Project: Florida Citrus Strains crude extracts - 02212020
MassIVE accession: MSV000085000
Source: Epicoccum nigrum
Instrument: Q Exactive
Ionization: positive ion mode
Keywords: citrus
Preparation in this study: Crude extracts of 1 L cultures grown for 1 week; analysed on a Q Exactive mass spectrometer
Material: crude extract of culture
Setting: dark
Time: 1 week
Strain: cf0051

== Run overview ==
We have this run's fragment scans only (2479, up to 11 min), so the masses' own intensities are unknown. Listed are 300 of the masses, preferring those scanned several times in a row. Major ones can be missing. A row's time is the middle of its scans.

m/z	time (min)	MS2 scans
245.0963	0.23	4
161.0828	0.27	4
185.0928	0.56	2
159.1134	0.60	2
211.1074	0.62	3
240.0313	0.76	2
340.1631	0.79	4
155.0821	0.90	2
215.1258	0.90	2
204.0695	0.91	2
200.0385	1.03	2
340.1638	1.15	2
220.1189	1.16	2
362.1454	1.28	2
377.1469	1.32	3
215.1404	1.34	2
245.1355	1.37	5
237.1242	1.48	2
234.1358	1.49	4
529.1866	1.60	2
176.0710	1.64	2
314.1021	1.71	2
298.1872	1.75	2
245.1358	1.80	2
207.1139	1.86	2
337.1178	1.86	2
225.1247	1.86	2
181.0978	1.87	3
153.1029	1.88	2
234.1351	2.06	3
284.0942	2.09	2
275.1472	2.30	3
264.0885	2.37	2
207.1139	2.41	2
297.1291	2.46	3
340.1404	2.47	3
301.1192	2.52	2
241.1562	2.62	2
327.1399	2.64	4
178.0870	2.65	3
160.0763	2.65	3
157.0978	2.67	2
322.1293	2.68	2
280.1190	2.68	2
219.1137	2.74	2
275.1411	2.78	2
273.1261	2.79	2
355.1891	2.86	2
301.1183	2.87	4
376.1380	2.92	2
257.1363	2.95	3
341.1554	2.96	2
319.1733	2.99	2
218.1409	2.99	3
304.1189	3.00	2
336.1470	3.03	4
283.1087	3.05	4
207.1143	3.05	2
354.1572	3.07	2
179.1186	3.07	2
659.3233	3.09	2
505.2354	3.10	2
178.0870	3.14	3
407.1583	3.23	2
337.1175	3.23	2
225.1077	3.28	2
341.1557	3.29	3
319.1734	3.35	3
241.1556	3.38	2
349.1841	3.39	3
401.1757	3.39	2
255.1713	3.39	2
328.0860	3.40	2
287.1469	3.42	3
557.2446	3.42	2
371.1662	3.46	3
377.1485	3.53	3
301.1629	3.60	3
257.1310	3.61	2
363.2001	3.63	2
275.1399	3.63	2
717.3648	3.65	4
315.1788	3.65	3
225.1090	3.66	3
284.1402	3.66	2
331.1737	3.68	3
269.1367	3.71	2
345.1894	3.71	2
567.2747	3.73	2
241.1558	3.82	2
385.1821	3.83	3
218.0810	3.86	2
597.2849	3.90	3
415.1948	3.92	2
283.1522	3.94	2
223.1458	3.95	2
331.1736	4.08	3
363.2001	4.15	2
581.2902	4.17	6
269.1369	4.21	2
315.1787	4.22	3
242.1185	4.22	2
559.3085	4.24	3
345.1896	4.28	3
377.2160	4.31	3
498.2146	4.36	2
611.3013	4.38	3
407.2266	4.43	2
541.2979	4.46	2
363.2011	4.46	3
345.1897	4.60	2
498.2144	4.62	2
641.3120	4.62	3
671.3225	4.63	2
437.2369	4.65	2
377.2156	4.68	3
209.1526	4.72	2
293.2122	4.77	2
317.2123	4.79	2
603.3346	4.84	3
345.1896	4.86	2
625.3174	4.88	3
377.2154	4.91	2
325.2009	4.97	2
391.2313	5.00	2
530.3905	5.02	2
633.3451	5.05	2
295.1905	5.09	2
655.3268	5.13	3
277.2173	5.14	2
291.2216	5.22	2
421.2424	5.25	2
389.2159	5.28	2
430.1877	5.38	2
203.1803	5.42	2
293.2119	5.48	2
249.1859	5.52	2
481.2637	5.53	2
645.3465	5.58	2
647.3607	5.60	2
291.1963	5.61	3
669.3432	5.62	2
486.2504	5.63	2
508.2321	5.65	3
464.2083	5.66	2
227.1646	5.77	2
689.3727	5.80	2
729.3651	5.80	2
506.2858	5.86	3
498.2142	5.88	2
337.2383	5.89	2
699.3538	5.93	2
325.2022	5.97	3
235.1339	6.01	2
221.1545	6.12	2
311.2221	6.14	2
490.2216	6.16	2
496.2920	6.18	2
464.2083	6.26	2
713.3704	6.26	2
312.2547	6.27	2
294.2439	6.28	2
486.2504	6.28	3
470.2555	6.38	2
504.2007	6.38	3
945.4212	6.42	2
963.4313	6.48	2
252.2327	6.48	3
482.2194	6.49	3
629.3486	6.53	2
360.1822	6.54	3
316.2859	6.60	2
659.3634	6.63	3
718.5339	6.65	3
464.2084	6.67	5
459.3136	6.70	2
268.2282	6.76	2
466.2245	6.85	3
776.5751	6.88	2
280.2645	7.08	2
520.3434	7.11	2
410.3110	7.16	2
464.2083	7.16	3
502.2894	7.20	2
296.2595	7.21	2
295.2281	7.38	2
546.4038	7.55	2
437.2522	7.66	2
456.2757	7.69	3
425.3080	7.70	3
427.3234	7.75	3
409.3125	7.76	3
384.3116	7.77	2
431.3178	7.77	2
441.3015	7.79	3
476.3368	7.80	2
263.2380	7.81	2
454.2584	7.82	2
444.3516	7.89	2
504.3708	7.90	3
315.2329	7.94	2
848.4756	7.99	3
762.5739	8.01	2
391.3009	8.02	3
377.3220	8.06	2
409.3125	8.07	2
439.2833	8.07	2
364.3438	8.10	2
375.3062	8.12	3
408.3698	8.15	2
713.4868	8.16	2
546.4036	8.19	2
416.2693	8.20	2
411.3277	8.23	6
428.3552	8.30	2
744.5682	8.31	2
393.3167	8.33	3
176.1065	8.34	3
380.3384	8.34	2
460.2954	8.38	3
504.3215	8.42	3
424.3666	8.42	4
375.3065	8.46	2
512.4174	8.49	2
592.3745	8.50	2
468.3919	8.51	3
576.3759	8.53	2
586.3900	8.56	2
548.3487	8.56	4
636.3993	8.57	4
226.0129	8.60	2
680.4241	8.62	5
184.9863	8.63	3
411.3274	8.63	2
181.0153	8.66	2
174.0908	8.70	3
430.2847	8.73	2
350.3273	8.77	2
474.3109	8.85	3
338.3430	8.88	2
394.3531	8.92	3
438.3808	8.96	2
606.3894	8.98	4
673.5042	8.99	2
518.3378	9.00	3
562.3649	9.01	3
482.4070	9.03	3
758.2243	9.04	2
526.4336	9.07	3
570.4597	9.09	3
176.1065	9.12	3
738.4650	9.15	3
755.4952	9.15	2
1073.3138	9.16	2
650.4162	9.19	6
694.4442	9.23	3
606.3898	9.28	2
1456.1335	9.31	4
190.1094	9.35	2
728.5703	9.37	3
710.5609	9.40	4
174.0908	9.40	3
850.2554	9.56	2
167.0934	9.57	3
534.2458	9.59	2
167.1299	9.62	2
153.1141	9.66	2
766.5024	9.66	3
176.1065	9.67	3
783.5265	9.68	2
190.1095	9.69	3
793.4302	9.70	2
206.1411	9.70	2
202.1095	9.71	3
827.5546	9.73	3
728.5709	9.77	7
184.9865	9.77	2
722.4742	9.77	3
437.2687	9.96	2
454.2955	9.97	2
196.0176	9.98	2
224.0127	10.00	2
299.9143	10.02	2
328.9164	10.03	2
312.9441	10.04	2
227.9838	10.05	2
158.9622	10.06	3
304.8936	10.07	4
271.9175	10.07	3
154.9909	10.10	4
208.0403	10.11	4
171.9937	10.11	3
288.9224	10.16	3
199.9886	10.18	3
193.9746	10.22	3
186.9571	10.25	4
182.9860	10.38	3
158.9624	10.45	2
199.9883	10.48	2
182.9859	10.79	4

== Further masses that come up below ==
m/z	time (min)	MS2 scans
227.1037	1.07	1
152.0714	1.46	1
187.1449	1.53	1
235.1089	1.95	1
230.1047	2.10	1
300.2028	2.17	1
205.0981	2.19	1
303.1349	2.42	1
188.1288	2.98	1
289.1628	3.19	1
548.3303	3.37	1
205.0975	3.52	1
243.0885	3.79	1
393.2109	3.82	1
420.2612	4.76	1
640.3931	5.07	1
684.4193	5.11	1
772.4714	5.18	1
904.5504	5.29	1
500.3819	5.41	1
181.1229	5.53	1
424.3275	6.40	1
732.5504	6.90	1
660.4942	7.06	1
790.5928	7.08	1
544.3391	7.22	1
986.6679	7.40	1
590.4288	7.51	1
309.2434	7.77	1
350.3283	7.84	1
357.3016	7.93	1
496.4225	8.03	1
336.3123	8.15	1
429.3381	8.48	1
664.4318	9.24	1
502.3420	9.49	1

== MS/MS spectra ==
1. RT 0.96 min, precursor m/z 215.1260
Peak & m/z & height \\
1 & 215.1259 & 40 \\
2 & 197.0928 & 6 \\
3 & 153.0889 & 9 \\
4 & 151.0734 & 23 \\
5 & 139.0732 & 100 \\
[M+H]+ of C7H14N6O2; a weak lead is 2-N,4-N-bis(methoxymethyl)-1,3,5-triazine-2,4,6-triamine, COCNc1nc(N)nc(NCOC)n1 or something close to it.

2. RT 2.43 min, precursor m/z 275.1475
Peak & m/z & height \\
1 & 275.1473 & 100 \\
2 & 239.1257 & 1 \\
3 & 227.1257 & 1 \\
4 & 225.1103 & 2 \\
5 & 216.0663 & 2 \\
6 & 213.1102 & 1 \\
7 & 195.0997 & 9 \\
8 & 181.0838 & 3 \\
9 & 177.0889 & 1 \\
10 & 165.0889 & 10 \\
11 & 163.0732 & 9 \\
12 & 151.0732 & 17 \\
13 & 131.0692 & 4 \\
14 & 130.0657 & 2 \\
Likely 2,5,8,11,14-Pentaoxahexadecan-16-ol, COCCOCCOCCOCCOCCO (C11H24O6, [M+Na]+). Likely class: Organooxygen compounds. Another ion of the same compound would help confirm this.
Fragment ions:
213.1102 C9H18NaO4+
227.1257 C10H20NaO4+
275.1473 C11H24NaO6+ (precursor)

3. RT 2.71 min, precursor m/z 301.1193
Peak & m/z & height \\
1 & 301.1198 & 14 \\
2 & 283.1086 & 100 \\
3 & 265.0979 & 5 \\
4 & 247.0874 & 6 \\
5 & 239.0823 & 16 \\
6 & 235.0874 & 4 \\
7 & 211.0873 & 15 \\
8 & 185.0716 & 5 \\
[M+H]+ of C16H16N2O4; best candidate, uncertain: 3,4,5-trihydroxy-1-(9H-pyrido[3,4-b]indol-1-yl)pentan-1-one, O=C(CC(O)C(O)CO)c1nccc2c1[nH]c1ccccc12. Likely class: Harmala alkaloids.
Candidates for C16H16N2O4 [M+H]+, with the chance of each:
3,4,5-trihydroxy-1-(9H-pyrido[3,4-b]indol-1-yl)pentan-1-one, O=C(CC(O)C(O)CO)c1nccc2c1[nH]c1ccccc12 0.64
3,4,5-trihydroxy-2-(9H-pyrido[3,4-b]indol-1-yl)pentanal, O=CC(c1nccc2c1[nH]c1ccccc12)C(O)C(O)CO 0.03
other 0.33
Fragment ions:
185.0716 C11H9N2O+
211.0873 C13H11N2O+
235.0874 C15H11N2O+
239.0823 C14H11N2O2+
247.0874 C16H11N2O+
265.0979 C16H13N2O2+
283.1086 C16H15N2O3+
301.1198 C16H17N2O4+ (precursor)

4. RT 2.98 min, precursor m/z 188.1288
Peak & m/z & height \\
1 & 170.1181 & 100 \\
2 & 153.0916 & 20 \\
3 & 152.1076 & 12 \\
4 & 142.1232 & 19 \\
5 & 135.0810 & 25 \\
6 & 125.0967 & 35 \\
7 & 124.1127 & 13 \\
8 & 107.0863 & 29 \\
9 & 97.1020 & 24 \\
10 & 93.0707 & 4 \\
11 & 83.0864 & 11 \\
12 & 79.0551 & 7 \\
[M+H]+ of C9H17NO3; best candidate, uncertain: 9-amino-9-oxononanoic acid, NC(=O)CCCCCCCC(=O)O. Likely class: Fatty Acyls.
Candidates for C9H17NO3 [M+H]+, with the chance of each:
9-amino-9-oxononanoic acid, NC(=O)CCCCCCCC(=O)O 0.53
8-amino-7-oxononanoic acid, CC(N)C(=O)CCCCCC(=O)O 0.07
8-amino-2-methyl-8-oxooctanoic acid, CC(CCCCCC(N)=O)C(=O)O 0.05
other 0.35
Fragment ions:
79.0551 C6H7+
83.0864 C6H11+
93.0707 C7H9+
97.1020 C7H13+
107.0863 C8H11+
124.1127 C8H14N+
125.0967 C8H13O+
135.0810 C9H11O+
142.1232 C8H16NO+
152.1076 C9H14NO+
153.0916 C9H13O2+
170.1181 C9H16NO2+

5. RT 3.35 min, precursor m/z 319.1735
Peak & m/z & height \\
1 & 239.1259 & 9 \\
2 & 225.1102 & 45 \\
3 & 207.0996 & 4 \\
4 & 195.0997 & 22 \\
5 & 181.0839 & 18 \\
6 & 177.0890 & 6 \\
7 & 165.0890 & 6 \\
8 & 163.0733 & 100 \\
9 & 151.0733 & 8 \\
[M+H]+ of C11H22N6O5; a weak lead is COCN(CO)c1nc(NCO)nc(N(COC)COC)n1 or something close to it.
Candidates for C11H22N6O5 [M+H]+, with the chance of each:
COCN(CO)c1nc(NCO)nc(N(COC)COC)n1 0.30
COCNc1nc(N(CO)COC)nc(N(CO)COC)n1 0.24
other 0.46
Fragment ions:
163.0733 C6H7N6+
165.0890 C6H9N6+
225.1102 C8H13N6O2+
239.1259 C9H15N6O2+

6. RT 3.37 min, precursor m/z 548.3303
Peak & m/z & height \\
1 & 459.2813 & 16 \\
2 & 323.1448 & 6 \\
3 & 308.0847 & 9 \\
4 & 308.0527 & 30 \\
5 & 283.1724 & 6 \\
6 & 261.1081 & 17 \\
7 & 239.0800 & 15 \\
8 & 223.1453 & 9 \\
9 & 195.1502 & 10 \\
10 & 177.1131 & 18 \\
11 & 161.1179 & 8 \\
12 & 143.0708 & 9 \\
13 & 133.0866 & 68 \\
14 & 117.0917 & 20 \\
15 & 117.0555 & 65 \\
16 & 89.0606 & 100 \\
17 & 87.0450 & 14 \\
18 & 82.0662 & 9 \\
[M+NH4]+ of C23H46O13; best candidate, uncertain: COC(=O)COCCOCCOCCOCCOCCOCCOCCOCCOCCOCCO. Likely class: Carboxylic acids and derivatives.
Candidates for C23H46O13 [M+NH4]+, with the chance of each:
COC(=O)COCCOCCOCCOCCOCCOCCOCCOCCOCCOCCO 0.66
O=C(O)CCOCCOCCOCCOCCOCCOCCOCCOCCOCCOCCO 0.04
other 0.30
Fragment ions:
87.0450 C4H7O2+
89.0606 C4H9O2+
117.0555 C5H9O3+
117.0917 C6H13O2+
133.0866 C6H13O3+
143.0708 C7H11O3+
161.1179 C8H17O3+
177.1131 C8H17O4+
239.0800 C11H13NO5+•
308.0847 C7H18NO12+
459.2813 C20H43O11+

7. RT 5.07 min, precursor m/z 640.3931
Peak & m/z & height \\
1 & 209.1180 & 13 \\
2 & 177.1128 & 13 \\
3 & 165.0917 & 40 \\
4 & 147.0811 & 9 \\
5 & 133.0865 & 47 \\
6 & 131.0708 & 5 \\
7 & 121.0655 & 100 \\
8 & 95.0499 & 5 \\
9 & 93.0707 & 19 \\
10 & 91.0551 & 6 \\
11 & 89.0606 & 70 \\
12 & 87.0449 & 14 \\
Likely OCCOCCOCCOCCOCCOCCOCCOCCOCCOCCOCCOCCOc1ccccc1 (C30H54O13, [M+NH4]+). Likely class: Phenol ethers.
Candidates for C30H54O13 [M+NH4]+, with the chance of each:
OCCOCCOCCOCCOCCOCCOCCOCCOCCOCCOCCOCCOc1ccccc1 0.75
other 0.25
Fragment ions:
87.0449 C4H7O2+
89.0606 C4H9O2+
91.0551 C7H7+
93.0707 C7H9+
95.0499 C6H7O+
121.0655 C8H9O+
131.0708 C6H11O3+
133.0865 C6H13O3+
147.0811 C10H11O+
165.0917 C10H13O2+
177.1128 C8H17O4+
209.1180 C12H17O3+

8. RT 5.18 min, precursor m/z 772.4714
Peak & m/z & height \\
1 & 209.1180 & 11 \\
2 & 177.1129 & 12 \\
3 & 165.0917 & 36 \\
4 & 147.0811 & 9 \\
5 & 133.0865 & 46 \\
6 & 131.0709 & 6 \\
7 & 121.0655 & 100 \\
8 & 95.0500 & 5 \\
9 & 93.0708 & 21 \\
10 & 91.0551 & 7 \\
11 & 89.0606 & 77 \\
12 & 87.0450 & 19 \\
Likely OCCOCCOCCOCCOCCOCCOCCOCCOCCOCCOCCOCCOCCOCCOCCOc1ccccc1 (C36H66O16, [M+NH4]+). Likely class: Phenol ethers.
Candidates for C36H66O16 [M+NH4]+, with the chance of each:
OCCOCCOCCOCCOCCOCCOCCOCCOCCOCCOCCOCCOCCOCCOCCOc1ccccc1 0.72
other 0.28
Fragment ions:
87.0450 C4H7O2+
89.0606 C4H9O2+
91.0551 C7H7+
93.0708 C7H9+
95.0500 C6H7O+
121.0655 C8H9O+
131.0709 C6H11O3+
133.0865 C6H13O3+
147.0811 C10H11O+
165.0917 C10H13O2+
177.1129 C8H17O4+
209.1180 C12H17O3+

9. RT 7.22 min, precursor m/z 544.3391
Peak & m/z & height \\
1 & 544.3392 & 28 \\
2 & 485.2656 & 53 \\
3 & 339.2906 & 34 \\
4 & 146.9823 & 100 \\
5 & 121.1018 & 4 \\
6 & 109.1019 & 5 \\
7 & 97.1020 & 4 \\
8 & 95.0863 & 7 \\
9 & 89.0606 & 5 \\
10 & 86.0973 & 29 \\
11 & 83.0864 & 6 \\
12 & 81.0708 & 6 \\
Likely the lipid LPC 18:1 (C26H52NO7P, [M+Na]+).
Fragment ions:
81.0708 C6H9+
83.0864 C6H11+
86.0973 C5H12N+
95.0863 C7H11+
97.1020 C7H13+
109.1019 C8H13+
121.1018 C9H13+
146.9823 C2H5NaO4P+
339.2906 C21H39O3+
485.2656 C23H43NaO7P+
544.3392 C26H52NNaO7P+ (precursor)

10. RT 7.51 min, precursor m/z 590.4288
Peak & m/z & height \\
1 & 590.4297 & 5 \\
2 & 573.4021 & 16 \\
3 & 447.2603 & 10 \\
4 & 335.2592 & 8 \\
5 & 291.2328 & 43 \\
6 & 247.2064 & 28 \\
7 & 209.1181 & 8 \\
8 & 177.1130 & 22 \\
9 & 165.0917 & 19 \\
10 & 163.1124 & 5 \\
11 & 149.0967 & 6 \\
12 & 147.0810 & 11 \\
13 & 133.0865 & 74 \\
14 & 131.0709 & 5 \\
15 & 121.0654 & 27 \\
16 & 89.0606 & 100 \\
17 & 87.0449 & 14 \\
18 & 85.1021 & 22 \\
[M+NH4]+ of C31H56O9; a weak lead is CCCCCCCCCc1ccc(OCCOCCOCCOCCOCCOCCOCCOCCO)cc1 or something close to it. Likely class: Phenol ethers.
Candidates for C31H56O9 [M+NH4]+, with the chance of each:
CCCCCCCCCc1ccc(OCCOCCOCCOCCOCCOCCOCCOCCO)cc1 0.30
CCCCCCC(C)(C)c1ccc(OCCOCCOCCOCCOCCOCCOCCOCCO)cc1 0.20
other 0.50
Fragment ions:
85.1021 C6H13+
87.0449 C4H7O2+
121.0654 C8H9O+
131.0709 C6H11O3+
147.0810 C10H11O+
149.0967 C10H13O+
163.1124 C11H15O+
165.0917 C10H13O2+
209.1181 C12H17O3+
247.2064 C17H27O+
291.2328 C19H31O2+
447.2603 C22H39O9+
573.4021 C31H57O9+
590.4297 C31H60NO9+ (precursor)

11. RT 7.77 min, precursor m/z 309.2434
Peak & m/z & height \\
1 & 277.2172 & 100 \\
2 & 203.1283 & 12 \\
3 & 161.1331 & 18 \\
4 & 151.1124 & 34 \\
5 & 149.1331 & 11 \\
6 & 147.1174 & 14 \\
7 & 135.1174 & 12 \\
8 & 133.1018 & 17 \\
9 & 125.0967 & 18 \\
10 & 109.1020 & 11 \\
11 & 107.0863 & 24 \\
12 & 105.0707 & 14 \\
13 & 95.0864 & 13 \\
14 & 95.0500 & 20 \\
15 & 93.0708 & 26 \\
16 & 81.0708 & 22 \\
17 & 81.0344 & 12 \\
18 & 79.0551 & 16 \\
Likely the lipid FA 18:3;O methyl ester (C19H32O3, [M+H]+).
Fragment ions:
79.0551 C6H7+
81.0344 C5H5O+
81.0708 C6H9+
93.0708 C7H9+
95.0500 C6H7O+
95.0864 C7H11+
105.0707 C8H9+
107.0863 C8H11+
109.1020 C8H13+
125.0967 C8H13O+
133.1018 C10H13+
135.1174 C10H15+
147.1174 C11H15+
149.1331 C11H17+
151.1124 C10H15O+
161.1331 C12H17+
277.2172 C18H29O2+

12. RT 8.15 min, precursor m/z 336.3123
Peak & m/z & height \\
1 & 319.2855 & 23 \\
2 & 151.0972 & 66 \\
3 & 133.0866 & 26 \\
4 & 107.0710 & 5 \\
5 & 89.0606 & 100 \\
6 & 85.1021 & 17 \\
Likely Triethylene Glycol Monododecyl Ether, CCCCCCCCCCCCOCCOCCOCCO or a close isomer (C18H38O4, [M+NH4]+). Likely class: Organooxygen compounds.
Fragment ions:
85.1021 C6H13+
107.0710 C4H11O3+
151.0972 C6H15O4+
319.2855 C18H39O4+

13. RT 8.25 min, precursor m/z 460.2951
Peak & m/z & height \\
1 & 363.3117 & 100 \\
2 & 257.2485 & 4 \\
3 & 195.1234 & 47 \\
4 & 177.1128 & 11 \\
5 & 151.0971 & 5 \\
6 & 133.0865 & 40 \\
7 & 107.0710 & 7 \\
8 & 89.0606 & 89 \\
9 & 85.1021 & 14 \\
Likely CCCCCCCCCCCCOCCOCCOCCOCCOS(=O)(=O)O or a close isomer (C20H42O8S, [M+NH4]+). Likely class: Organic sulfuric acids and derivatives.
Fragment ions:
85.1021 C6H13+
89.0606 C4H9O2+
107.0710 C4H11O3+
133.0865 C6H13O3+
151.0971 C6H15O4+
177.1128 C8H17O4+
195.1234 C8H19O5+
257.2485 C16H33O2+
363.3117 C20H43O5+

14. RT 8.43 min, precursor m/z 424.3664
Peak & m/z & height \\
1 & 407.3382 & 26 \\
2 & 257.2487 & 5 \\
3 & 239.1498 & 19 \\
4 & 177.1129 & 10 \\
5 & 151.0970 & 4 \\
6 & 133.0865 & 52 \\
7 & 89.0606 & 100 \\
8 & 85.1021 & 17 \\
[M+NH4]+ of C22H46O6; a weak lead is Laureth-5, CCCCCCCCCCCCOCCOCCOCCOCCOCCO or something close to it. Likely class: Organooxygen compounds.
Fragment ions:
85.1021 C6H13+
151.0970 C6H15O4+
239.1498 C10H23O6+
407.3382 C22H47O6+

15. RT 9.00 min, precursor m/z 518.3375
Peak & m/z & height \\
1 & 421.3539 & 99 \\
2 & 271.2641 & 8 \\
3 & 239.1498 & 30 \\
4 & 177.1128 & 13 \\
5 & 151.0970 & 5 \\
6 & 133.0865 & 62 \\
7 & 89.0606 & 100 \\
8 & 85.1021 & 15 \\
Likely CCCCCCCCCCCCCOCCOCCOCCOCCOCCOS(=O)(=O)O or a close isomer (C23H48O9S, [M+NH4]+). Likely class: Organic sulfuric acids and derivatives.
Fragment ions:
85.1021 C6H13+
89.0606 C4H9O2+
133.0865 C6H13O3+
151.0970 C6H15O4+
177.1128 C8H17O4+
239.1498 C10H23O6+
271.2641 C17H35O2+
421.3539 C23H49O6+

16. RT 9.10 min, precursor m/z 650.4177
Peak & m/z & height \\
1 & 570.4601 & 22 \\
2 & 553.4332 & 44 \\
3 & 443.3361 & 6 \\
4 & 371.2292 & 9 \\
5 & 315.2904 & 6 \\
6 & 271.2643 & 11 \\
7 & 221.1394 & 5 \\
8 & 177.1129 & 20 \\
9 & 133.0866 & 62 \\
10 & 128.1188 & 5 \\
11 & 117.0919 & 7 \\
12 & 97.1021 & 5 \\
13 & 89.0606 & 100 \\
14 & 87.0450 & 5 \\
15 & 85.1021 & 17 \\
[M+NH4]+ of C29H60O12S; a weak lead is CCCCCCCCCCCCCOCCOCCOCCOCCOCCOCCOCCOCCOS(=O)(=O)O or something close to it. Likely class: Organic sulfuric acids and derivatives.
Candidates for C29H60O12S [M+NH4]+, with the chance of each:
CCCCCCCCCCCCCOCCOCCOCCOCCOCCOCCOCCOCCOS(=O)(=O)O 0.40
other 0.60
Fragment ions:
85.1021 C6H13+
87.0450 C4H7O2+
89.0606 C4H9O2+
97.1021 C7H13+
117.0919 C6H13O2+
133.0866 C6H13O3+
177.1129 C8H17O4+
221.1394 C10H21O5+
271.2643 C17H35O2+
315.2904 C19H39O3+
371.2292 C16H35O9+
553.4332 C29H61O9+

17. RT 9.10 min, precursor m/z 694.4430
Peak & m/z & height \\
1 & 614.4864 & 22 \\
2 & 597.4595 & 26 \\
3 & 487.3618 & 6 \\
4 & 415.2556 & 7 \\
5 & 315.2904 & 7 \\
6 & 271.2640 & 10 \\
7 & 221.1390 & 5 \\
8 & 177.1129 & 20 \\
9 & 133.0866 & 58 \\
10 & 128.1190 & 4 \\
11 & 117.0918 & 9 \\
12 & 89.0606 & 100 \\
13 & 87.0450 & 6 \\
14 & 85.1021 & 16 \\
[M+NH4]+ of C31H64O13S; a weak lead is CCCCCCCCCCCCCOCCOCCOCCOCCOCCOCCOCCOCCOCCOS(=O)(=O)O or something close to it.
Candidates for C31H64O13S [M+NH4]+, with the chance of each:
CCCCCCCCCCCCCOCCOCCOCCOCCOCCOCCOCCOCCOCCOS(=O)(=O)O 0.35
other 0.65
Fragment ions:
85.1021 C6H13+
87.0450 C4H7O2+
89.0606 C4H9O2+
117.0918 C6H13O2+
133.0866 C6H13O3+
177.1129 C8H17O4+
221.1390 C10H21O5+
271.2640 C17H35O2+
315.2904 C19H39O3+
415.2556 C18H39O10+
597.4595 C31H65O10+

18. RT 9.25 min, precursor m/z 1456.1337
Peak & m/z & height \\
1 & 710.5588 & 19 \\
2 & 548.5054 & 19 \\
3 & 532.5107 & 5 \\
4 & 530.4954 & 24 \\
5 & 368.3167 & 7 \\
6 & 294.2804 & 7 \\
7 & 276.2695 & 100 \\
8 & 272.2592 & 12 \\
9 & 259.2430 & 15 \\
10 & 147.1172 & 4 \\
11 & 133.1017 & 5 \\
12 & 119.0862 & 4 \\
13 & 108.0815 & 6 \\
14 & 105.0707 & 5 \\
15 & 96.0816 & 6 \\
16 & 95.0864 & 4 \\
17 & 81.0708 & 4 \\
Likely the lipid HexCer 35:2;O3 (C41H77NO9, [2M+H]+). Another ion of the same compound would help confirm this.
Fragment ions:
81.0708 C6H9+
95.0864 C7H11+
96.0816 C6H10N+
105.0707 C8H9+
108.0815 C7H10N+
119.0862 C9H11+
133.1017 C10H13+
147.1172 C11H15+
259.2430 C19H31+
272.2592 C16H34NO2+
276.2695 C19H34N+
294.2804 C19H36NO+
368.3167 C22H42NO3+

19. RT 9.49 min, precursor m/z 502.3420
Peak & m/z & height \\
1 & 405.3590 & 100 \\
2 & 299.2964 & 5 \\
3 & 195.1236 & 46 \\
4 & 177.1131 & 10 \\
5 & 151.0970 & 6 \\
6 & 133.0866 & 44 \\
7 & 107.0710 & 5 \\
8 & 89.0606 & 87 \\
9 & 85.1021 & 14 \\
[M+NH4]+ of C23H48O8S; a weak lead is CCCCCCCCCCCCCCCOCCOCCOCCOCCOS(=O)(=O)O or something close to it. Likely class: Organic sulfuric acids and derivatives.
Fragment ions:
85.1021 C6H13+
89.0606 C4H9O2+
107.0710 C4H11O3+
133.0866 C6H13O3+
151.0970 C6H15O4+
177.1131 C8H17O4+
195.1236 C8H19O5+
299.2964 C19H39O2+
405.3590 C23H49O5+

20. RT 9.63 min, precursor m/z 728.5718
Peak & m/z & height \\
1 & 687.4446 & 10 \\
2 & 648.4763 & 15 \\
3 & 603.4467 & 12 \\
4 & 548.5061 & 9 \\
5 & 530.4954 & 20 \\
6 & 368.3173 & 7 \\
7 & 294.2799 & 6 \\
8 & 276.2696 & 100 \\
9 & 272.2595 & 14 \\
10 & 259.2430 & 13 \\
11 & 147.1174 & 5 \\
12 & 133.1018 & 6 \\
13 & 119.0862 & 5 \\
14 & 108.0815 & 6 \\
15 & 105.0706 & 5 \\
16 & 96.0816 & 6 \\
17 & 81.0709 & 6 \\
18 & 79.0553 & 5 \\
Lipid HexCer 35:2;O3 (C41H77NO9, [M+H]+); chains and positions are not fixed.
Fragment ions:
79.0553 C6H7+
81.0709 C6H9+
96.0816 C6H10N+
105.0706 C8H9+
108.0815 C7H10N+
119.0862 C9H11+
133.1018 C10H13+
147.1174 C11H15+
259.2430 C19H31+
272.2595 C16H34NO2+
276.2696 C19H34N+
294.2799 C19H36NO+
368.3173 C22H42NO3+
530.4954 C35H64NO2+
548.5061 C35H66NO3+

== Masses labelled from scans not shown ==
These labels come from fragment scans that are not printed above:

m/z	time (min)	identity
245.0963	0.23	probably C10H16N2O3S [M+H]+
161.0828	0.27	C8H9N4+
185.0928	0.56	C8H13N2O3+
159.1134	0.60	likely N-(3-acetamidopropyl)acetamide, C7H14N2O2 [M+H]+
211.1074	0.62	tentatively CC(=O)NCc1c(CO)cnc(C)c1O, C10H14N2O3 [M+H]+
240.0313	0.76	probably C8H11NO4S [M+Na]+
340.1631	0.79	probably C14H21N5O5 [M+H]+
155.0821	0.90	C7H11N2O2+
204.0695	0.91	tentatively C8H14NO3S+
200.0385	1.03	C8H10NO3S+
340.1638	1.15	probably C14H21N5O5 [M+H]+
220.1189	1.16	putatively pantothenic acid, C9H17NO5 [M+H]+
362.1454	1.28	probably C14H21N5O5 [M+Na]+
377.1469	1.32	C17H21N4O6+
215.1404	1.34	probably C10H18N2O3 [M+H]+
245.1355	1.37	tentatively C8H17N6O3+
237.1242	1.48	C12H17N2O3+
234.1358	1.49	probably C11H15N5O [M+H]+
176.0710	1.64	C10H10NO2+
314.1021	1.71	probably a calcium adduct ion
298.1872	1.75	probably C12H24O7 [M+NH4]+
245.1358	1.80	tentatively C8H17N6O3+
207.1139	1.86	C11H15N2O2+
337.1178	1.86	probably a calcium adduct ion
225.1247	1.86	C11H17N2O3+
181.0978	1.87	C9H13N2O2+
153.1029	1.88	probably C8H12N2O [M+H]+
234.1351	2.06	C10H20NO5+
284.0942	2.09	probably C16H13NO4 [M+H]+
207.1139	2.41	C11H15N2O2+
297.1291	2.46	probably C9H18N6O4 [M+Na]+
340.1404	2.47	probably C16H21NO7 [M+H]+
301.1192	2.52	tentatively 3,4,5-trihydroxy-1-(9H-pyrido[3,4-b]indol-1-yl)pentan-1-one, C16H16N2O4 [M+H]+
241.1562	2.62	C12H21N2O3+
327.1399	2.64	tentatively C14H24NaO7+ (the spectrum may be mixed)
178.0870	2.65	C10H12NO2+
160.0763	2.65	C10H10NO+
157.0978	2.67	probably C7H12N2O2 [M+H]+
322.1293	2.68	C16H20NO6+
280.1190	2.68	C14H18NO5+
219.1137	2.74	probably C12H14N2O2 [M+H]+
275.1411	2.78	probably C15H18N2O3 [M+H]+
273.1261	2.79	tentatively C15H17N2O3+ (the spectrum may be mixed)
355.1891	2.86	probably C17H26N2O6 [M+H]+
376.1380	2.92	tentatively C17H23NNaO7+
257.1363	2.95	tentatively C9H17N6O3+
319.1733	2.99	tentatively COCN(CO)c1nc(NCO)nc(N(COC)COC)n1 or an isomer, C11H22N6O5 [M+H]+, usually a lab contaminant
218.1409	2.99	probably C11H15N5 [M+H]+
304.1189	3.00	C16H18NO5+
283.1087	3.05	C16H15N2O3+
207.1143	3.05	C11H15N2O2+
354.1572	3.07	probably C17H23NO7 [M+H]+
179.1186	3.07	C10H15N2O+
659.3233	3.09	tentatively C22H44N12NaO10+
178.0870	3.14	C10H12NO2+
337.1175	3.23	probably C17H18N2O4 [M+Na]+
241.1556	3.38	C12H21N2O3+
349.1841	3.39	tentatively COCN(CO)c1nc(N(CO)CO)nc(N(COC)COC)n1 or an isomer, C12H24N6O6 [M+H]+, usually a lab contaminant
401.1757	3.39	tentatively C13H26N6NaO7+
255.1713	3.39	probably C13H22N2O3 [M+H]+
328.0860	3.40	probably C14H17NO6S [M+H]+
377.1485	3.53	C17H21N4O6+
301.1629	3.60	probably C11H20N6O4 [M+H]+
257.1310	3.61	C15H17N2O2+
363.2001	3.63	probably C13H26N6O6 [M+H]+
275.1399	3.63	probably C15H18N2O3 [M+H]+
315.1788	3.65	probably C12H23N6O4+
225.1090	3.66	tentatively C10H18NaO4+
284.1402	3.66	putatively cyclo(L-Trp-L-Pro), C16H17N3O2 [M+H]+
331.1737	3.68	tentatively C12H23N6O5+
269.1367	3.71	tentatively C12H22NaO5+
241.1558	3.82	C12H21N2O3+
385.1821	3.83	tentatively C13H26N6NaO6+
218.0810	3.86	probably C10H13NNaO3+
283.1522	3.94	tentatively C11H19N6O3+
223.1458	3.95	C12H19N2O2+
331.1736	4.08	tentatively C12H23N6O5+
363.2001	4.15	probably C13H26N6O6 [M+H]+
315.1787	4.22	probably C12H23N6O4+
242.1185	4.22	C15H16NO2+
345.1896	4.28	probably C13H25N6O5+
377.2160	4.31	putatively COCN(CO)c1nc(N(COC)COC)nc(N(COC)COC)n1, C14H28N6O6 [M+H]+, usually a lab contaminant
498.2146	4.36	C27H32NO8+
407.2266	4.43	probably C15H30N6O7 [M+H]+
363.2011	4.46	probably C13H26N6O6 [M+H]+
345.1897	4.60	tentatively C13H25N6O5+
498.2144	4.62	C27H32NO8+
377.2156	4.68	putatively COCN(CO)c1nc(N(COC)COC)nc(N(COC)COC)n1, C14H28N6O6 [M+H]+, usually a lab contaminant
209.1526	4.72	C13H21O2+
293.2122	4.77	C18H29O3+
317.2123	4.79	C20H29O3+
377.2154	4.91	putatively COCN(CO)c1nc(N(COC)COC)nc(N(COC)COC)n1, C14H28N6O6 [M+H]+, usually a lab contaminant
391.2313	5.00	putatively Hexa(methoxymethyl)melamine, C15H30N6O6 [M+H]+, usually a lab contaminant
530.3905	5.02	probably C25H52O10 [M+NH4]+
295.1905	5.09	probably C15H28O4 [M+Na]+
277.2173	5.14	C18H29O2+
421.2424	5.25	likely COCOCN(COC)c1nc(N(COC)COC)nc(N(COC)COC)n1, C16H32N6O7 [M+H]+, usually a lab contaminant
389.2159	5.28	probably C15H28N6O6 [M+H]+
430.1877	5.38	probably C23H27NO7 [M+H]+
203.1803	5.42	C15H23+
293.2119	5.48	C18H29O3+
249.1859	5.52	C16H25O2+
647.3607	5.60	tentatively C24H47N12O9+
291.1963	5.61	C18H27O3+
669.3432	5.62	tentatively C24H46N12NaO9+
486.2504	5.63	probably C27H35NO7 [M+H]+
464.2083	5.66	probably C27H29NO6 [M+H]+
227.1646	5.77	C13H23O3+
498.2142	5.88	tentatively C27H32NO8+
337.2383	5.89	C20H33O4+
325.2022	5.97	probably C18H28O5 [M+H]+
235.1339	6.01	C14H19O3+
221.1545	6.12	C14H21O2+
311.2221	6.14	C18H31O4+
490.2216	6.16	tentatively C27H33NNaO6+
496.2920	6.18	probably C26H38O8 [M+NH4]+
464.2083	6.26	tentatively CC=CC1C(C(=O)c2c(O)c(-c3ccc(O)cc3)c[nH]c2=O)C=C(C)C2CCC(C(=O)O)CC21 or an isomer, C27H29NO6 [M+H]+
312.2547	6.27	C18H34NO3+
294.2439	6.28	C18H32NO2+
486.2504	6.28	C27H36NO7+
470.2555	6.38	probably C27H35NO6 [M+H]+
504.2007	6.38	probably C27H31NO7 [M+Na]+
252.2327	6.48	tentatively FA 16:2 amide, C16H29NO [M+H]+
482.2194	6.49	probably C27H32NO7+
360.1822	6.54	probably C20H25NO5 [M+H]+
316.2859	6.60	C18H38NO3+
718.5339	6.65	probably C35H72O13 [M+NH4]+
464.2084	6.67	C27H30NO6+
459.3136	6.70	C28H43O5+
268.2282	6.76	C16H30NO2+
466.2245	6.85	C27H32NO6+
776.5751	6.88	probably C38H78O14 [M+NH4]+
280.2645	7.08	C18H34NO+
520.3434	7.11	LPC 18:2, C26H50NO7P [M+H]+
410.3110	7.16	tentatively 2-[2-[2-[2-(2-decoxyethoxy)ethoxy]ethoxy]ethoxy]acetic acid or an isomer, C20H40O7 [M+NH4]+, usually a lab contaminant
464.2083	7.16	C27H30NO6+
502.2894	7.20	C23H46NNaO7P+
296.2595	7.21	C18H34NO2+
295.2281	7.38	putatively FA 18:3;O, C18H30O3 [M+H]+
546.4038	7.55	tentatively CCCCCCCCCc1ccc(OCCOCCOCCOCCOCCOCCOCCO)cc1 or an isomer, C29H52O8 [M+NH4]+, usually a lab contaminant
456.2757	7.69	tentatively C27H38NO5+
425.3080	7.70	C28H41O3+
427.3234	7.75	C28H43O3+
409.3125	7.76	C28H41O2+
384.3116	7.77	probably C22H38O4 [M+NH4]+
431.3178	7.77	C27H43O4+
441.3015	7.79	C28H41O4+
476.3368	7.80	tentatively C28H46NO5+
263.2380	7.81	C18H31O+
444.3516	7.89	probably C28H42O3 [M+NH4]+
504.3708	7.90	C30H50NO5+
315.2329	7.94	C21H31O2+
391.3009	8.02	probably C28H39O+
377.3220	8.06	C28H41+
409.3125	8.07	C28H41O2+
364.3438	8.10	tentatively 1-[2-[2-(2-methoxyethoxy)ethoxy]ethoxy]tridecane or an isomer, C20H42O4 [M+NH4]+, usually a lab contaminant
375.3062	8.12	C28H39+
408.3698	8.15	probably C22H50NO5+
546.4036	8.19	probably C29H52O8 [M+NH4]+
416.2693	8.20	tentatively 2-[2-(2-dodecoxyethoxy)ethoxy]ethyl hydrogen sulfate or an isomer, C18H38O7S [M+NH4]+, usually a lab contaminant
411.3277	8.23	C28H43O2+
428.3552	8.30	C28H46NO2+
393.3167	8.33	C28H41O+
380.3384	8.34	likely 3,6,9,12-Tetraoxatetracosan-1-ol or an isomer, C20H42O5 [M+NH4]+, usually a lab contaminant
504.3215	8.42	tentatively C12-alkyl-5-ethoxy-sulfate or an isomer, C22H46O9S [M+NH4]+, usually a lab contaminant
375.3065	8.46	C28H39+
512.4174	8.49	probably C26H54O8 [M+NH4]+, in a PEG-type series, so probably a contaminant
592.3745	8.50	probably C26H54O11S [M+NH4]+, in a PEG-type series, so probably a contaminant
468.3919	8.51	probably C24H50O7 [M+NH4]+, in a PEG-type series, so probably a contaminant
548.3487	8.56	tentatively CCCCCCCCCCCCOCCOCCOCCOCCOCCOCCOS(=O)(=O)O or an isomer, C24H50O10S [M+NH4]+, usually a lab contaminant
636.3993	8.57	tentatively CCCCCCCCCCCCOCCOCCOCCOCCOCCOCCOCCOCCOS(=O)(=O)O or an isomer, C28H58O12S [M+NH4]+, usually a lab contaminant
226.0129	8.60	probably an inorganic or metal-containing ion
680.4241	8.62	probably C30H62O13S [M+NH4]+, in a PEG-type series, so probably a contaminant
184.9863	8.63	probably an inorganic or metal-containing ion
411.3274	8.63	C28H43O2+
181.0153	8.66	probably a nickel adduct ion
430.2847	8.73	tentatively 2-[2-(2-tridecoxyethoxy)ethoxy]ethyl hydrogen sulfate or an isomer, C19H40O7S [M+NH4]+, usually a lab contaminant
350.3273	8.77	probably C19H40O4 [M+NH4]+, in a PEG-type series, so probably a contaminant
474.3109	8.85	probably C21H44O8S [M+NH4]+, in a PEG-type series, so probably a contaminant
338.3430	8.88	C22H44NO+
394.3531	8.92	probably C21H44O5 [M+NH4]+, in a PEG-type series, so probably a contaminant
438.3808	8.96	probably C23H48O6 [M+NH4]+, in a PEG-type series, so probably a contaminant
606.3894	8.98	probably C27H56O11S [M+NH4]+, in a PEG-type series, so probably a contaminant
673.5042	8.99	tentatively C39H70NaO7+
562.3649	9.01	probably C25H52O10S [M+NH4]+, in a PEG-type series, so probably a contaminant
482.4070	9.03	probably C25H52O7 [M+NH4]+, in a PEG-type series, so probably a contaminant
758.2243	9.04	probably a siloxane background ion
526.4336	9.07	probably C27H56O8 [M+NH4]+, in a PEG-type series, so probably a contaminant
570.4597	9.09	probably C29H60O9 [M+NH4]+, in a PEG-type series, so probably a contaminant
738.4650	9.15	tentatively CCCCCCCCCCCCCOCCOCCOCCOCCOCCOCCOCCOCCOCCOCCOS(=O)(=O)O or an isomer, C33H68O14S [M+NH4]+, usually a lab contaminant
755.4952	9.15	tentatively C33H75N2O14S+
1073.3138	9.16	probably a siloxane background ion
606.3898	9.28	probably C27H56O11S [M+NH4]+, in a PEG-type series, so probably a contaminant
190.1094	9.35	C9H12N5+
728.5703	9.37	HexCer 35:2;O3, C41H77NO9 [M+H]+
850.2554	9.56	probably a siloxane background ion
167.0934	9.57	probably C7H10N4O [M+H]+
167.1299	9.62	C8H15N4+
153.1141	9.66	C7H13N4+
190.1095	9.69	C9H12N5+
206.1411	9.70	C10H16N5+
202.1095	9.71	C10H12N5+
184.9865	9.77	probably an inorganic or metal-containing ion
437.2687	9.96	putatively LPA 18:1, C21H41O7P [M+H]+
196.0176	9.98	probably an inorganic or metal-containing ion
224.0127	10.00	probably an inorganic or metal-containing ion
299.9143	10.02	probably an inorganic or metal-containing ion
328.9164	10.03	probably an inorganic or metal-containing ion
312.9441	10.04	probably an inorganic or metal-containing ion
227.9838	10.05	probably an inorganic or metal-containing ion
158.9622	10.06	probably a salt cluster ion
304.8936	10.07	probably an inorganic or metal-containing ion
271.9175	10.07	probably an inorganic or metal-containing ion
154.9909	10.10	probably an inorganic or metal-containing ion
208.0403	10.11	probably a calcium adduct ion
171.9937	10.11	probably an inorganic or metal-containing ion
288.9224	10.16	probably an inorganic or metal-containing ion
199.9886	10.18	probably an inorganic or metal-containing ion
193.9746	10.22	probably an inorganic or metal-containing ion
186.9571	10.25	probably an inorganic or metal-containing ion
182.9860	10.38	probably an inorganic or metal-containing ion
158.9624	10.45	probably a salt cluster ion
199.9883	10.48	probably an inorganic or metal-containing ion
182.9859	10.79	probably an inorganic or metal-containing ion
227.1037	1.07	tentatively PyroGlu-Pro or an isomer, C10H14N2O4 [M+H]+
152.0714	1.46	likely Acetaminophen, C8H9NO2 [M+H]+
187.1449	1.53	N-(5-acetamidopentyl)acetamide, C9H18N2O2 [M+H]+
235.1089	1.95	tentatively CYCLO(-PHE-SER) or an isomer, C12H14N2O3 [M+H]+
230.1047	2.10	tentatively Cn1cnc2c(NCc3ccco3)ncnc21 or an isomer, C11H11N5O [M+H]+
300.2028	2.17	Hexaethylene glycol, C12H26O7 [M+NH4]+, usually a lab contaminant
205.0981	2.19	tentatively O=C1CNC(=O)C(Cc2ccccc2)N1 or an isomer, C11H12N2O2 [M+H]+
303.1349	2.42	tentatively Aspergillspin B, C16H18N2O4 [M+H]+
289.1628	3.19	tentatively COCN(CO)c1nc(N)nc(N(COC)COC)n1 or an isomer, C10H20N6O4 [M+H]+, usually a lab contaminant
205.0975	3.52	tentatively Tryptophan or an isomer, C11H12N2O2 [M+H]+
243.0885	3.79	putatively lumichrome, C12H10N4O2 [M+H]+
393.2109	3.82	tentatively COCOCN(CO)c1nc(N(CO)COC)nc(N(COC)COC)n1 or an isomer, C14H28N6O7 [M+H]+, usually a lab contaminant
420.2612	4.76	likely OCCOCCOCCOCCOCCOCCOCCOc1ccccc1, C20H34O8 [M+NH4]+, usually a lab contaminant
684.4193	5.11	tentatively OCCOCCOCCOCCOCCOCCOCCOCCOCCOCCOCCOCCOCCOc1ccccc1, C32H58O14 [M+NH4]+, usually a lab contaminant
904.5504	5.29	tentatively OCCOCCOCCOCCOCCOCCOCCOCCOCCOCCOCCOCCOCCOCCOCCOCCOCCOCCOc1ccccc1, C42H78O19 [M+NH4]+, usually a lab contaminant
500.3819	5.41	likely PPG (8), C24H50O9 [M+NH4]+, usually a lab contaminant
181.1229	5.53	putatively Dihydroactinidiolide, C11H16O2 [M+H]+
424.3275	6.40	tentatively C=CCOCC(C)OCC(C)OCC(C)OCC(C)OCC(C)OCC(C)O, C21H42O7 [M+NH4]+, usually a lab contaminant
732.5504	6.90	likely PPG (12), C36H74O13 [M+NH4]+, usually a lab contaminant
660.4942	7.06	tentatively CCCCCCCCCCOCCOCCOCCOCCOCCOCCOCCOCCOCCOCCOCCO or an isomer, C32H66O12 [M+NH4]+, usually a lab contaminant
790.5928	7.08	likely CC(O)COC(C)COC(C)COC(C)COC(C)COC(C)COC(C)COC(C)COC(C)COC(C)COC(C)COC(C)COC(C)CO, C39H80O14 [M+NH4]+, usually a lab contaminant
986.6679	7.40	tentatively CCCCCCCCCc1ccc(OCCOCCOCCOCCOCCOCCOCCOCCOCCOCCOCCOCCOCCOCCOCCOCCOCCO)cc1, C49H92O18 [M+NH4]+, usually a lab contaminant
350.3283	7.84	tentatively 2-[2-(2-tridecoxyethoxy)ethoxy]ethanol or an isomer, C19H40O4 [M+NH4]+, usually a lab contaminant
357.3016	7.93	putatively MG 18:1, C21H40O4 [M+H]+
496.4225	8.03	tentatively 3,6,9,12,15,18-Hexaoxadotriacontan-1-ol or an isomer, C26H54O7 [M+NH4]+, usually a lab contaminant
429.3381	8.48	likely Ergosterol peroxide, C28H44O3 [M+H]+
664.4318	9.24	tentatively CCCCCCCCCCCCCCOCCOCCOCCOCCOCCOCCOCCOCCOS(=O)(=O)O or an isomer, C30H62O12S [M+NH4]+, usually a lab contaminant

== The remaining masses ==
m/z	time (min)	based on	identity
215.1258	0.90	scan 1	tentatively 2-N,4-N-bis(methoxymethyl)-1,3,5-triazine-2,4,6-triamine or an isomer, C7H14N6O2 [M+H]+, usually a lab contaminant
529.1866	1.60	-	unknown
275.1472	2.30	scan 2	likely 2,5,8,11,14-Pentaoxahexadecan-16-ol, C11H24O6 [M+Na]+, usually a lab contaminant
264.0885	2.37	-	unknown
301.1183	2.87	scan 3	tentatively 3,4,5-trihydroxy-1-(9H-pyrido[3,4-b]indol-1-yl)pentan-1-one, C16H16N2O4 [M+H]+
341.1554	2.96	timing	probably [M+Na]+ of the molecule that gives 319.1733 (tentatively COCN(CO)c1nc(NCO)nc(N(COC)COC)n1 or an isomer), usually a lab contaminant
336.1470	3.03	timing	probably [M+H-H2O]+ of the molecule that gives 354.1572 (C17H23NO7)
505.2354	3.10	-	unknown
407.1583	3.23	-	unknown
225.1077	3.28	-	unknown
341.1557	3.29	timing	probably [M+Na]+ of the molecule that gives 319.1734 (tentatively COCN(CO)c1nc(NCO)nc(N(COC)COC)n1 or an isomer), usually a lab contaminant
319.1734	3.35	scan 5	tentatively COCN(CO)c1nc(NCO)nc(N(COC)COC)n1 or an isomer, C11H22N6O5 [M+H]+, usually a lab contaminant
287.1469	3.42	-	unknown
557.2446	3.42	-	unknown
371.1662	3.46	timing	probably [M+Na]+ of the molecule that gives 349.1841 (tentatively COCN(CO)c1nc(N(CO)CO)nc(N(COC)COC)n1 or an isomer), usually a lab contaminant
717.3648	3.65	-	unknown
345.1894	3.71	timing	probably [M+H-H2O]+ of the molecule that gives 363.2001 (C13H26N6O6)
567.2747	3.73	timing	probably [2M+H]+ of the molecule that gives 284.1402 (putatively cyclo(L-Trp-L-Pro))
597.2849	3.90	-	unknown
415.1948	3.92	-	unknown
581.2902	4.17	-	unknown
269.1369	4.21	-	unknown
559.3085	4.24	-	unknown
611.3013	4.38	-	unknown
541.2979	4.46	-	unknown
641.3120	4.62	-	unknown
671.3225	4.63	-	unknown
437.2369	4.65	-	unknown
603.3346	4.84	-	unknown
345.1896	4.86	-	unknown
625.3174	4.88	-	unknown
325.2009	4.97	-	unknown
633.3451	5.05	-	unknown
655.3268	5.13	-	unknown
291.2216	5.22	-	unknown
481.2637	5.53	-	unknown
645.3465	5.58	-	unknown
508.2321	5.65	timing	probably [M+Na]+ of the molecule that gives 486.2504 (C27H35NO7)
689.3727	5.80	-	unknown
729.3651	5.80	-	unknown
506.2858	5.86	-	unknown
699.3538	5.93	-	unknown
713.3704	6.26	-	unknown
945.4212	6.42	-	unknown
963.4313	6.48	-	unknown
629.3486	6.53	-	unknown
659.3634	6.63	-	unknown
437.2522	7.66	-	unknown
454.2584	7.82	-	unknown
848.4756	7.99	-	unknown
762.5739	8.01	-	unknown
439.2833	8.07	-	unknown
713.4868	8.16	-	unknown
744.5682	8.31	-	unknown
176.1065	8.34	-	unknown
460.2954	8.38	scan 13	likely CCCCCCCCCCCCOCCOCCOCCOCCOS(=O)(=O)O or an isomer, C20H42O8S [M+NH4]+, usually a lab contaminant
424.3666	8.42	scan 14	tentatively Laureth-5 or an isomer, C22H46O6 [M+NH4]+, usually a lab contaminant
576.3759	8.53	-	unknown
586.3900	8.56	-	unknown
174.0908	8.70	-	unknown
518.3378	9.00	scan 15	likely CCCCCCCCCCCCCOCCOCCOCCOCCOCCOS(=O)(=O)O or an isomer, C23H48O9S [M+NH4]+, usually a lab contaminant
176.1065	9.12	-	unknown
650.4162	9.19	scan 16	tentatively CCCCCCCCCCCCCOCCOCCOCCOCCOCCOCCOCCOCCOS(=O)(=O)O or an isomer, C29H60O12S [M+NH4]+, usually a lab contaminant
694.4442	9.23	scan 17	tentatively CCCCCCCCCCCCCOCCOCCOCCOCCOCCOCCOCCOCCOCCOS(=O)(=O)O or an isomer, C31H64O13S [M+NH4]+, usually a lab contaminant
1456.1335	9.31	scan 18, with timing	probably [2M+H]+ of the molecule that gives 728.5703 (HexCer 35:2;O3)
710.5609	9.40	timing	probably [M+H-H2O]+ of the molecule that gives 728.5703 (HexCer 35:2;O3)
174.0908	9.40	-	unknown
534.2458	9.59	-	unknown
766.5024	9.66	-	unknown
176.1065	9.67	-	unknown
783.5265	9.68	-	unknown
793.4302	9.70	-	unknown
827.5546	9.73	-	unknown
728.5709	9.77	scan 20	HexCer 35:2;O3, C41H77NO9 [M+H]+
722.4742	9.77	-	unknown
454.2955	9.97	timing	probably [M+NH4]+ of the molecule that gives 437.2687 (putatively LPA 18:1)
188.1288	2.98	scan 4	tentatively 9-amino-9-oxononanoic acid, C9H17NO3 [M+H]+
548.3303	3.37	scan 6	tentatively COC(=O)COCCOCCOCCOCCOCCOCCOCCOCCOCCOCCO, C23H46O13 [M+NH4]+, usually a lab contaminant
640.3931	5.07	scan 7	likely OCCOCCOCCOCCOCCOCCOCCOCCOCCOCCOCCOCCOc1ccccc1, C30H54O13 [M+NH4]+, usually a lab contaminant
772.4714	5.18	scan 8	likely OCCOCCOCCOCCOCCOCCOCCOCCOCCOCCOCCOCCOCCOCCOCCOc1ccccc1, C36H66O16 [M+NH4]+, usually a lab contaminant
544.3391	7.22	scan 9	likely LPC 18:1, C26H52NO7P [M+Na]+
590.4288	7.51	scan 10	tentatively CCCCCCCCCc1ccc(OCCOCCOCCOCCOCCOCCOCCOCCO)cc1 or an isomer, C31H56O9 [M+NH4]+, usually a lab contaminant
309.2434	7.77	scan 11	likely FA 18:3;O methyl ester, C19H32O3 [M+H]+
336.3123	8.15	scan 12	likely Triethylene Glycol Monododecyl Ether or an isomer, C18H38O4 [M+NH4]+, usually a lab contaminant
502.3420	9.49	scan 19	tentatively CCCCCCCCCCCCCCCOCCOCCOCCOCCOS(=O)(=O)O or an isomer, C23H48O8S [M+NH4]+, usually a lab contaminant

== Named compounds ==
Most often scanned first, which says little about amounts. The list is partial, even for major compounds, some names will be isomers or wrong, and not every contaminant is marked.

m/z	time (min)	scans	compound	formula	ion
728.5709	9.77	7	HexCer 35:2;O3	C41H77NO9	[M+H]+
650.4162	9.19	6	tentatively CCCCCCCCCCCCCOCCOCCOCCOCCOCCOCCOCCOCCOS(=O)(=O)O or an isomer, usually a lab contaminant	C29H60O12S	[M+NH4]+
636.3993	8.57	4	tentatively CCCCCCCCCCCCOCCOCCOCCOCCOCCOCCOCCOCCOS(=O)(=O)O or an isomer, usually a lab contaminant	C28H58O12S	[M+NH4]+
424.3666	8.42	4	tentatively Laureth-5 or an isomer, usually a lab contaminant	C22H46O6	[M+NH4]+
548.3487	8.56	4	tentatively CCCCCCCCCCCCOCCOCCOCCOCCOCCOCCOS(=O)(=O)O or an isomer, usually a lab contaminant	C24H50O10S	[M+NH4]+
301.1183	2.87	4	tentatively 3,4,5-trihydroxy-1-(9H-pyrido[3,4-b]indol-1-yl)pentan-1-one	C16H16N2O4	[M+H]+
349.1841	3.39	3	tentatively COCN(CO)c1nc(N(CO)CO)nc(N(COC)COC)n1 or an isomer, usually a lab contaminant	C12H24N6O6	[M+H]+
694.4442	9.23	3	tentatively CCCCCCCCCCCCCOCCOCCOCCOCCOCCOCCOCCOCCOCCOS(=O)(=O)O or an isomer, usually a lab contaminant	C31H64O13S	[M+NH4]+
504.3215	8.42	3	tentatively C12-alkyl-5-ethoxy-sulfate or an isomer, usually a lab contaminant	C22H46O9S	[M+NH4]+
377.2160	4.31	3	putatively COCN(CO)c1nc(N(COC)COC)nc(N(COC)COC)n1, usually a lab contaminant	C14H28N6O6	[M+H]+
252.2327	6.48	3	tentatively FA 16:2 amide	C16H29NO	[M+H]+
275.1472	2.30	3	likely 2,5,8,11,14-Pentaoxahexadecan-16-ol, usually a lab contaminant	C11H24O6	[M+Na]+
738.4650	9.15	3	tentatively CCCCCCCCCCCCCOCCOCCOCCOCCOCCOCCOCCOCCOCCOCCOS(=O)(=O)O or an isomer, usually a lab contaminant	C33H68O14S	[M+NH4]+
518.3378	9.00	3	likely CCCCCCCCCCCCCOCCOCCOCCOCCOCCOS(=O)(=O)O or an isomer, usually a lab contaminant	C23H48O9S	[M+NH4]+
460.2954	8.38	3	likely CCCCCCCCCCCCOCCOCCOCCOCCOS(=O)(=O)O or an isomer, usually a lab contaminant	C20H42O8S	[M+NH4]+
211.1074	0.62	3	tentatively CC(=O)NCc1c(CO)cnc(C)c1O	C10H14N2O3	[M+H]+
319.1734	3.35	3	tentatively COCN(CO)c1nc(NCO)nc(N(COC)COC)n1 or an isomer, usually a lab contaminant	C11H22N6O5	[M+H]+
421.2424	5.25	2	likely COCOCN(COC)c1nc(N(COC)COC)nc(N(COC)COC)n1, usually a lab contaminant	C16H32N6O7	[M+H]+
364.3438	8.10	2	tentatively 1-[2-[2-(2-methoxyethoxy)ethoxy]ethoxy]tridecane or an isomer, usually a lab contaminant	C20H42O4	[M+NH4]+
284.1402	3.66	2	putatively cyclo(L-Trp-L-Pro)	C16H17N3O2	[M+H]+
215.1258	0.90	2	tentatively 2-N,4-N-bis(methoxymethyl)-1,3,5-triazine-2,4,6-triamine or an isomer, usually a lab contaminant	C7H14N6O2	[M+H]+
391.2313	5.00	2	putatively Hexa(methoxymethyl)melamine, usually a lab contaminant	C15H30N6O6	[M+H]+
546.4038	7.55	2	tentatively CCCCCCCCCc1ccc(OCCOCCOCCOCCOCCOCCOCCO)cc1 or an isomer, usually a lab contaminant	C29H52O8	[M+NH4]+
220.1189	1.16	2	putatively pantothenic acid	C9H17NO5	[M+H]+
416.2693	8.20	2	tentatively 2-[2-(2-dodecoxyethoxy)ethoxy]ethyl hydrogen sulfate or an isomer, usually a lab contaminant	C18H38O7S	[M+NH4]+
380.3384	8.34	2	likely 3,6,9,12-Tetraoxatetracosan-1-ol or an isomer, usually a lab contaminant	C20H42O5	[M+NH4]+
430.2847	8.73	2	tentatively 2-[2-(2-tridecoxyethoxy)ethoxy]ethyl hydrogen sulfate or an isomer, usually a lab contaminant	C19H40O7S	[M+NH4]+
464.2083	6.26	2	tentatively CC=CC1C(C(=O)c2c(O)c(-c3ccc(O)cc3)c[nH]c2=O)C=C(C)C2CCC(C(=O)O)CC21 or an isomer	C27H29NO6	[M+H]+
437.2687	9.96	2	putatively LPA 18:1	C21H41O7P	[M+H]+
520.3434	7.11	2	LPC 18:2	C26H50NO7P	[M+H]+
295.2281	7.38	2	putatively FA 18:3;O	C18H30O3	[M+H]+
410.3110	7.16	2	tentatively 2-[2-[2-[2-(2-decoxyethoxy)ethoxy]ethoxy]ethoxy]acetic acid or an isomer, usually a lab contaminant	C20H40O7	[M+NH4]+
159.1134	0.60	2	likely N-(3-acetamidopropyl)acetamide	C7H14N2O2	[M+H]+
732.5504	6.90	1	likely PPG (12), usually a lab contaminant	C36H74O13	[M+NH4]+
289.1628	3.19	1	tentatively COCN(CO)c1nc(N)nc(N(COC)COC)n1 or an isomer, usually a lab contaminant	C10H20N6O4	[M+H]+
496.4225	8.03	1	tentatively 3,6,9,12,15,18-Hexaoxadotriacontan-1-ol or an isomer, usually a lab contaminant	C26H54O7	[M+NH4]+
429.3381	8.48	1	likely Ergosterol peroxide	C28H44O3	[M+H]+
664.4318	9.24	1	tentatively CCCCCCCCCCCCCCOCCOCCOCCOCCOCCOCCOCCOCCOS(=O)(=O)O or an isomer, usually a lab contaminant	C30H62O12S	[M+NH4]+
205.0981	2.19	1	tentatively O=C1CNC(=O)C(Cc2ccccc2)N1 or an isomer	C11H12N2O2	[M+H]+
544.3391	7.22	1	likely LPC 18:1	C26H52NO7P	[M+Na]+
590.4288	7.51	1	tentatively CCCCCCCCCc1ccc(OCCOCCOCCOCCOCCOCCOCCOCCO)cc1 or an isomer, usually a lab contaminant	C31H56O9	[M+NH4]+
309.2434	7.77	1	likely FA 18:3;O methyl ester	C19H32O3	[M+H]+
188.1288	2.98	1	tentatively 9-amino-9-oxononanoic acid	C9H17NO3	[M+H]+
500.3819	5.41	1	likely PPG (8), usually a lab contaminant	C24H50O9	[M+NH4]+
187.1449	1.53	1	N-(5-acetamidopentyl)acetamide	C9H18N2O2	[M+H]+
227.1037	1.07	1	tentatively PyroGlu-Pro or an isomer	C10H14N2O4	[M+H]+
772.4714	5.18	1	likely OCCOCCOCCOCCOCCOCCOCCOCCOCCOCCOCCOCCOCCOCCOCCOc1ccccc1, usually a lab contaminant	C36H66O16	[M+NH4]+
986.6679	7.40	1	tentatively CCCCCCCCCc1ccc(OCCOCCOCCOCCOCCOCCOCCOCCOCCOCCOCCOCCOCCOCCOCCOCCOCCO)cc1, usually a lab contaminant	C49H92O18	[M+NH4]+
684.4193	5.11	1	tentatively OCCOCCOCCOCCOCCOCCOCCOCCOCCOCCOCCOCCOCCOc1ccccc1, usually a lab contaminant	C32H58O14	[M+NH4]+
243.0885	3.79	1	putatively lumichrome	C12H10N4O2	[M+H]+
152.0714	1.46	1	likely Acetaminophen	C8H9NO2	[M+H]+
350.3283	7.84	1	tentatively 2-[2-(2-tridecoxyethoxy)ethoxy]ethanol or an isomer, usually a lab contaminant	C19H40O4	[M+NH4]+
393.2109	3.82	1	tentatively COCOCN(CO)c1nc(N(CO)COC)nc(N(COC)COC)n1 or an isomer, usually a lab contaminant	C14H28N6O7	[M+H]+
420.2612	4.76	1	likely OCCOCCOCCOCCOCCOCCOCCOc1ccccc1, usually a lab contaminant	C20H34O8	[M+NH4]+
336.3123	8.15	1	likely Triethylene Glycol Monododecyl Ether or an isomer, usually a lab contaminant	C18H38O4	[M+NH4]+
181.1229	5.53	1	putatively Dihydroactinidiolide	C11H16O2	[M+H]+
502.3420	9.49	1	tentatively CCCCCCCCCCCCCCCOCCOCCOCCOCCOS(=O)(=O)O or an isomer, usually a lab contaminant	C23H48O8S	[M+NH4]+
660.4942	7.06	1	tentatively CCCCCCCCCCOCCOCCOCCOCCOCCOCCOCCOCCOCCOCCOCCO or an isomer, usually a lab contaminant	C32H66O12	[M+NH4]+
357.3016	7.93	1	putatively MG 18:1	C21H40O4	[M+H]+
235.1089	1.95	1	tentatively CYCLO(-PHE-SER) or an isomer	C12H14N2O3	[M+H]+
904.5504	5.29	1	tentatively OCCOCCOCCOCCOCCOCCOCCOCCOCCOCCOCCOCCOCCOCCOCCOCCOCCOCCOc1ccccc1, usually a lab contaminant	C42H78O19	[M+NH4]+
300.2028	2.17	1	Hexaethylene glycol, usually a lab contaminant	C12H26O7	[M+NH4]+
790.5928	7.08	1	likely CC(O)COC(C)COC(C)COC(C)COC(C)COC(C)COC(C)COC(C)COC(C)COC(C)COC(C)COC(C)COC(C)CO, usually a lab contaminant	C39H80O14	[M+NH4]+
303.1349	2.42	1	tentatively Aspergillspin B	C16H18N2O4	[M+H]+
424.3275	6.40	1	tentatively C=CCOCC(C)OCC(C)OCC(C)OCC(C)OCC(C)OCC(C)O, usually a lab contaminant	C21H42O7	[M+NH4]+
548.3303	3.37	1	tentatively COC(=O)COCCOCCOCCOCCOCCOCCOCCOCCOCCOCCO, usually a lab contaminant	C23H46O13	[M+NH4]+
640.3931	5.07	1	likely OCCOCCOCCOCCOCCOCCOCCOCCOCCOCCOCCOCCOc1ccccc1, usually a lab contaminant	C30H54O13	[M+NH4]+
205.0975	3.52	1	tentatively Tryptophan or an isomer	C11H12N2O2	[M+H]+
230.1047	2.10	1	tentatively Cn1cnc2c(NCc3ccco3)ncnc21 or an isomer	C11H11N5O	[M+H]+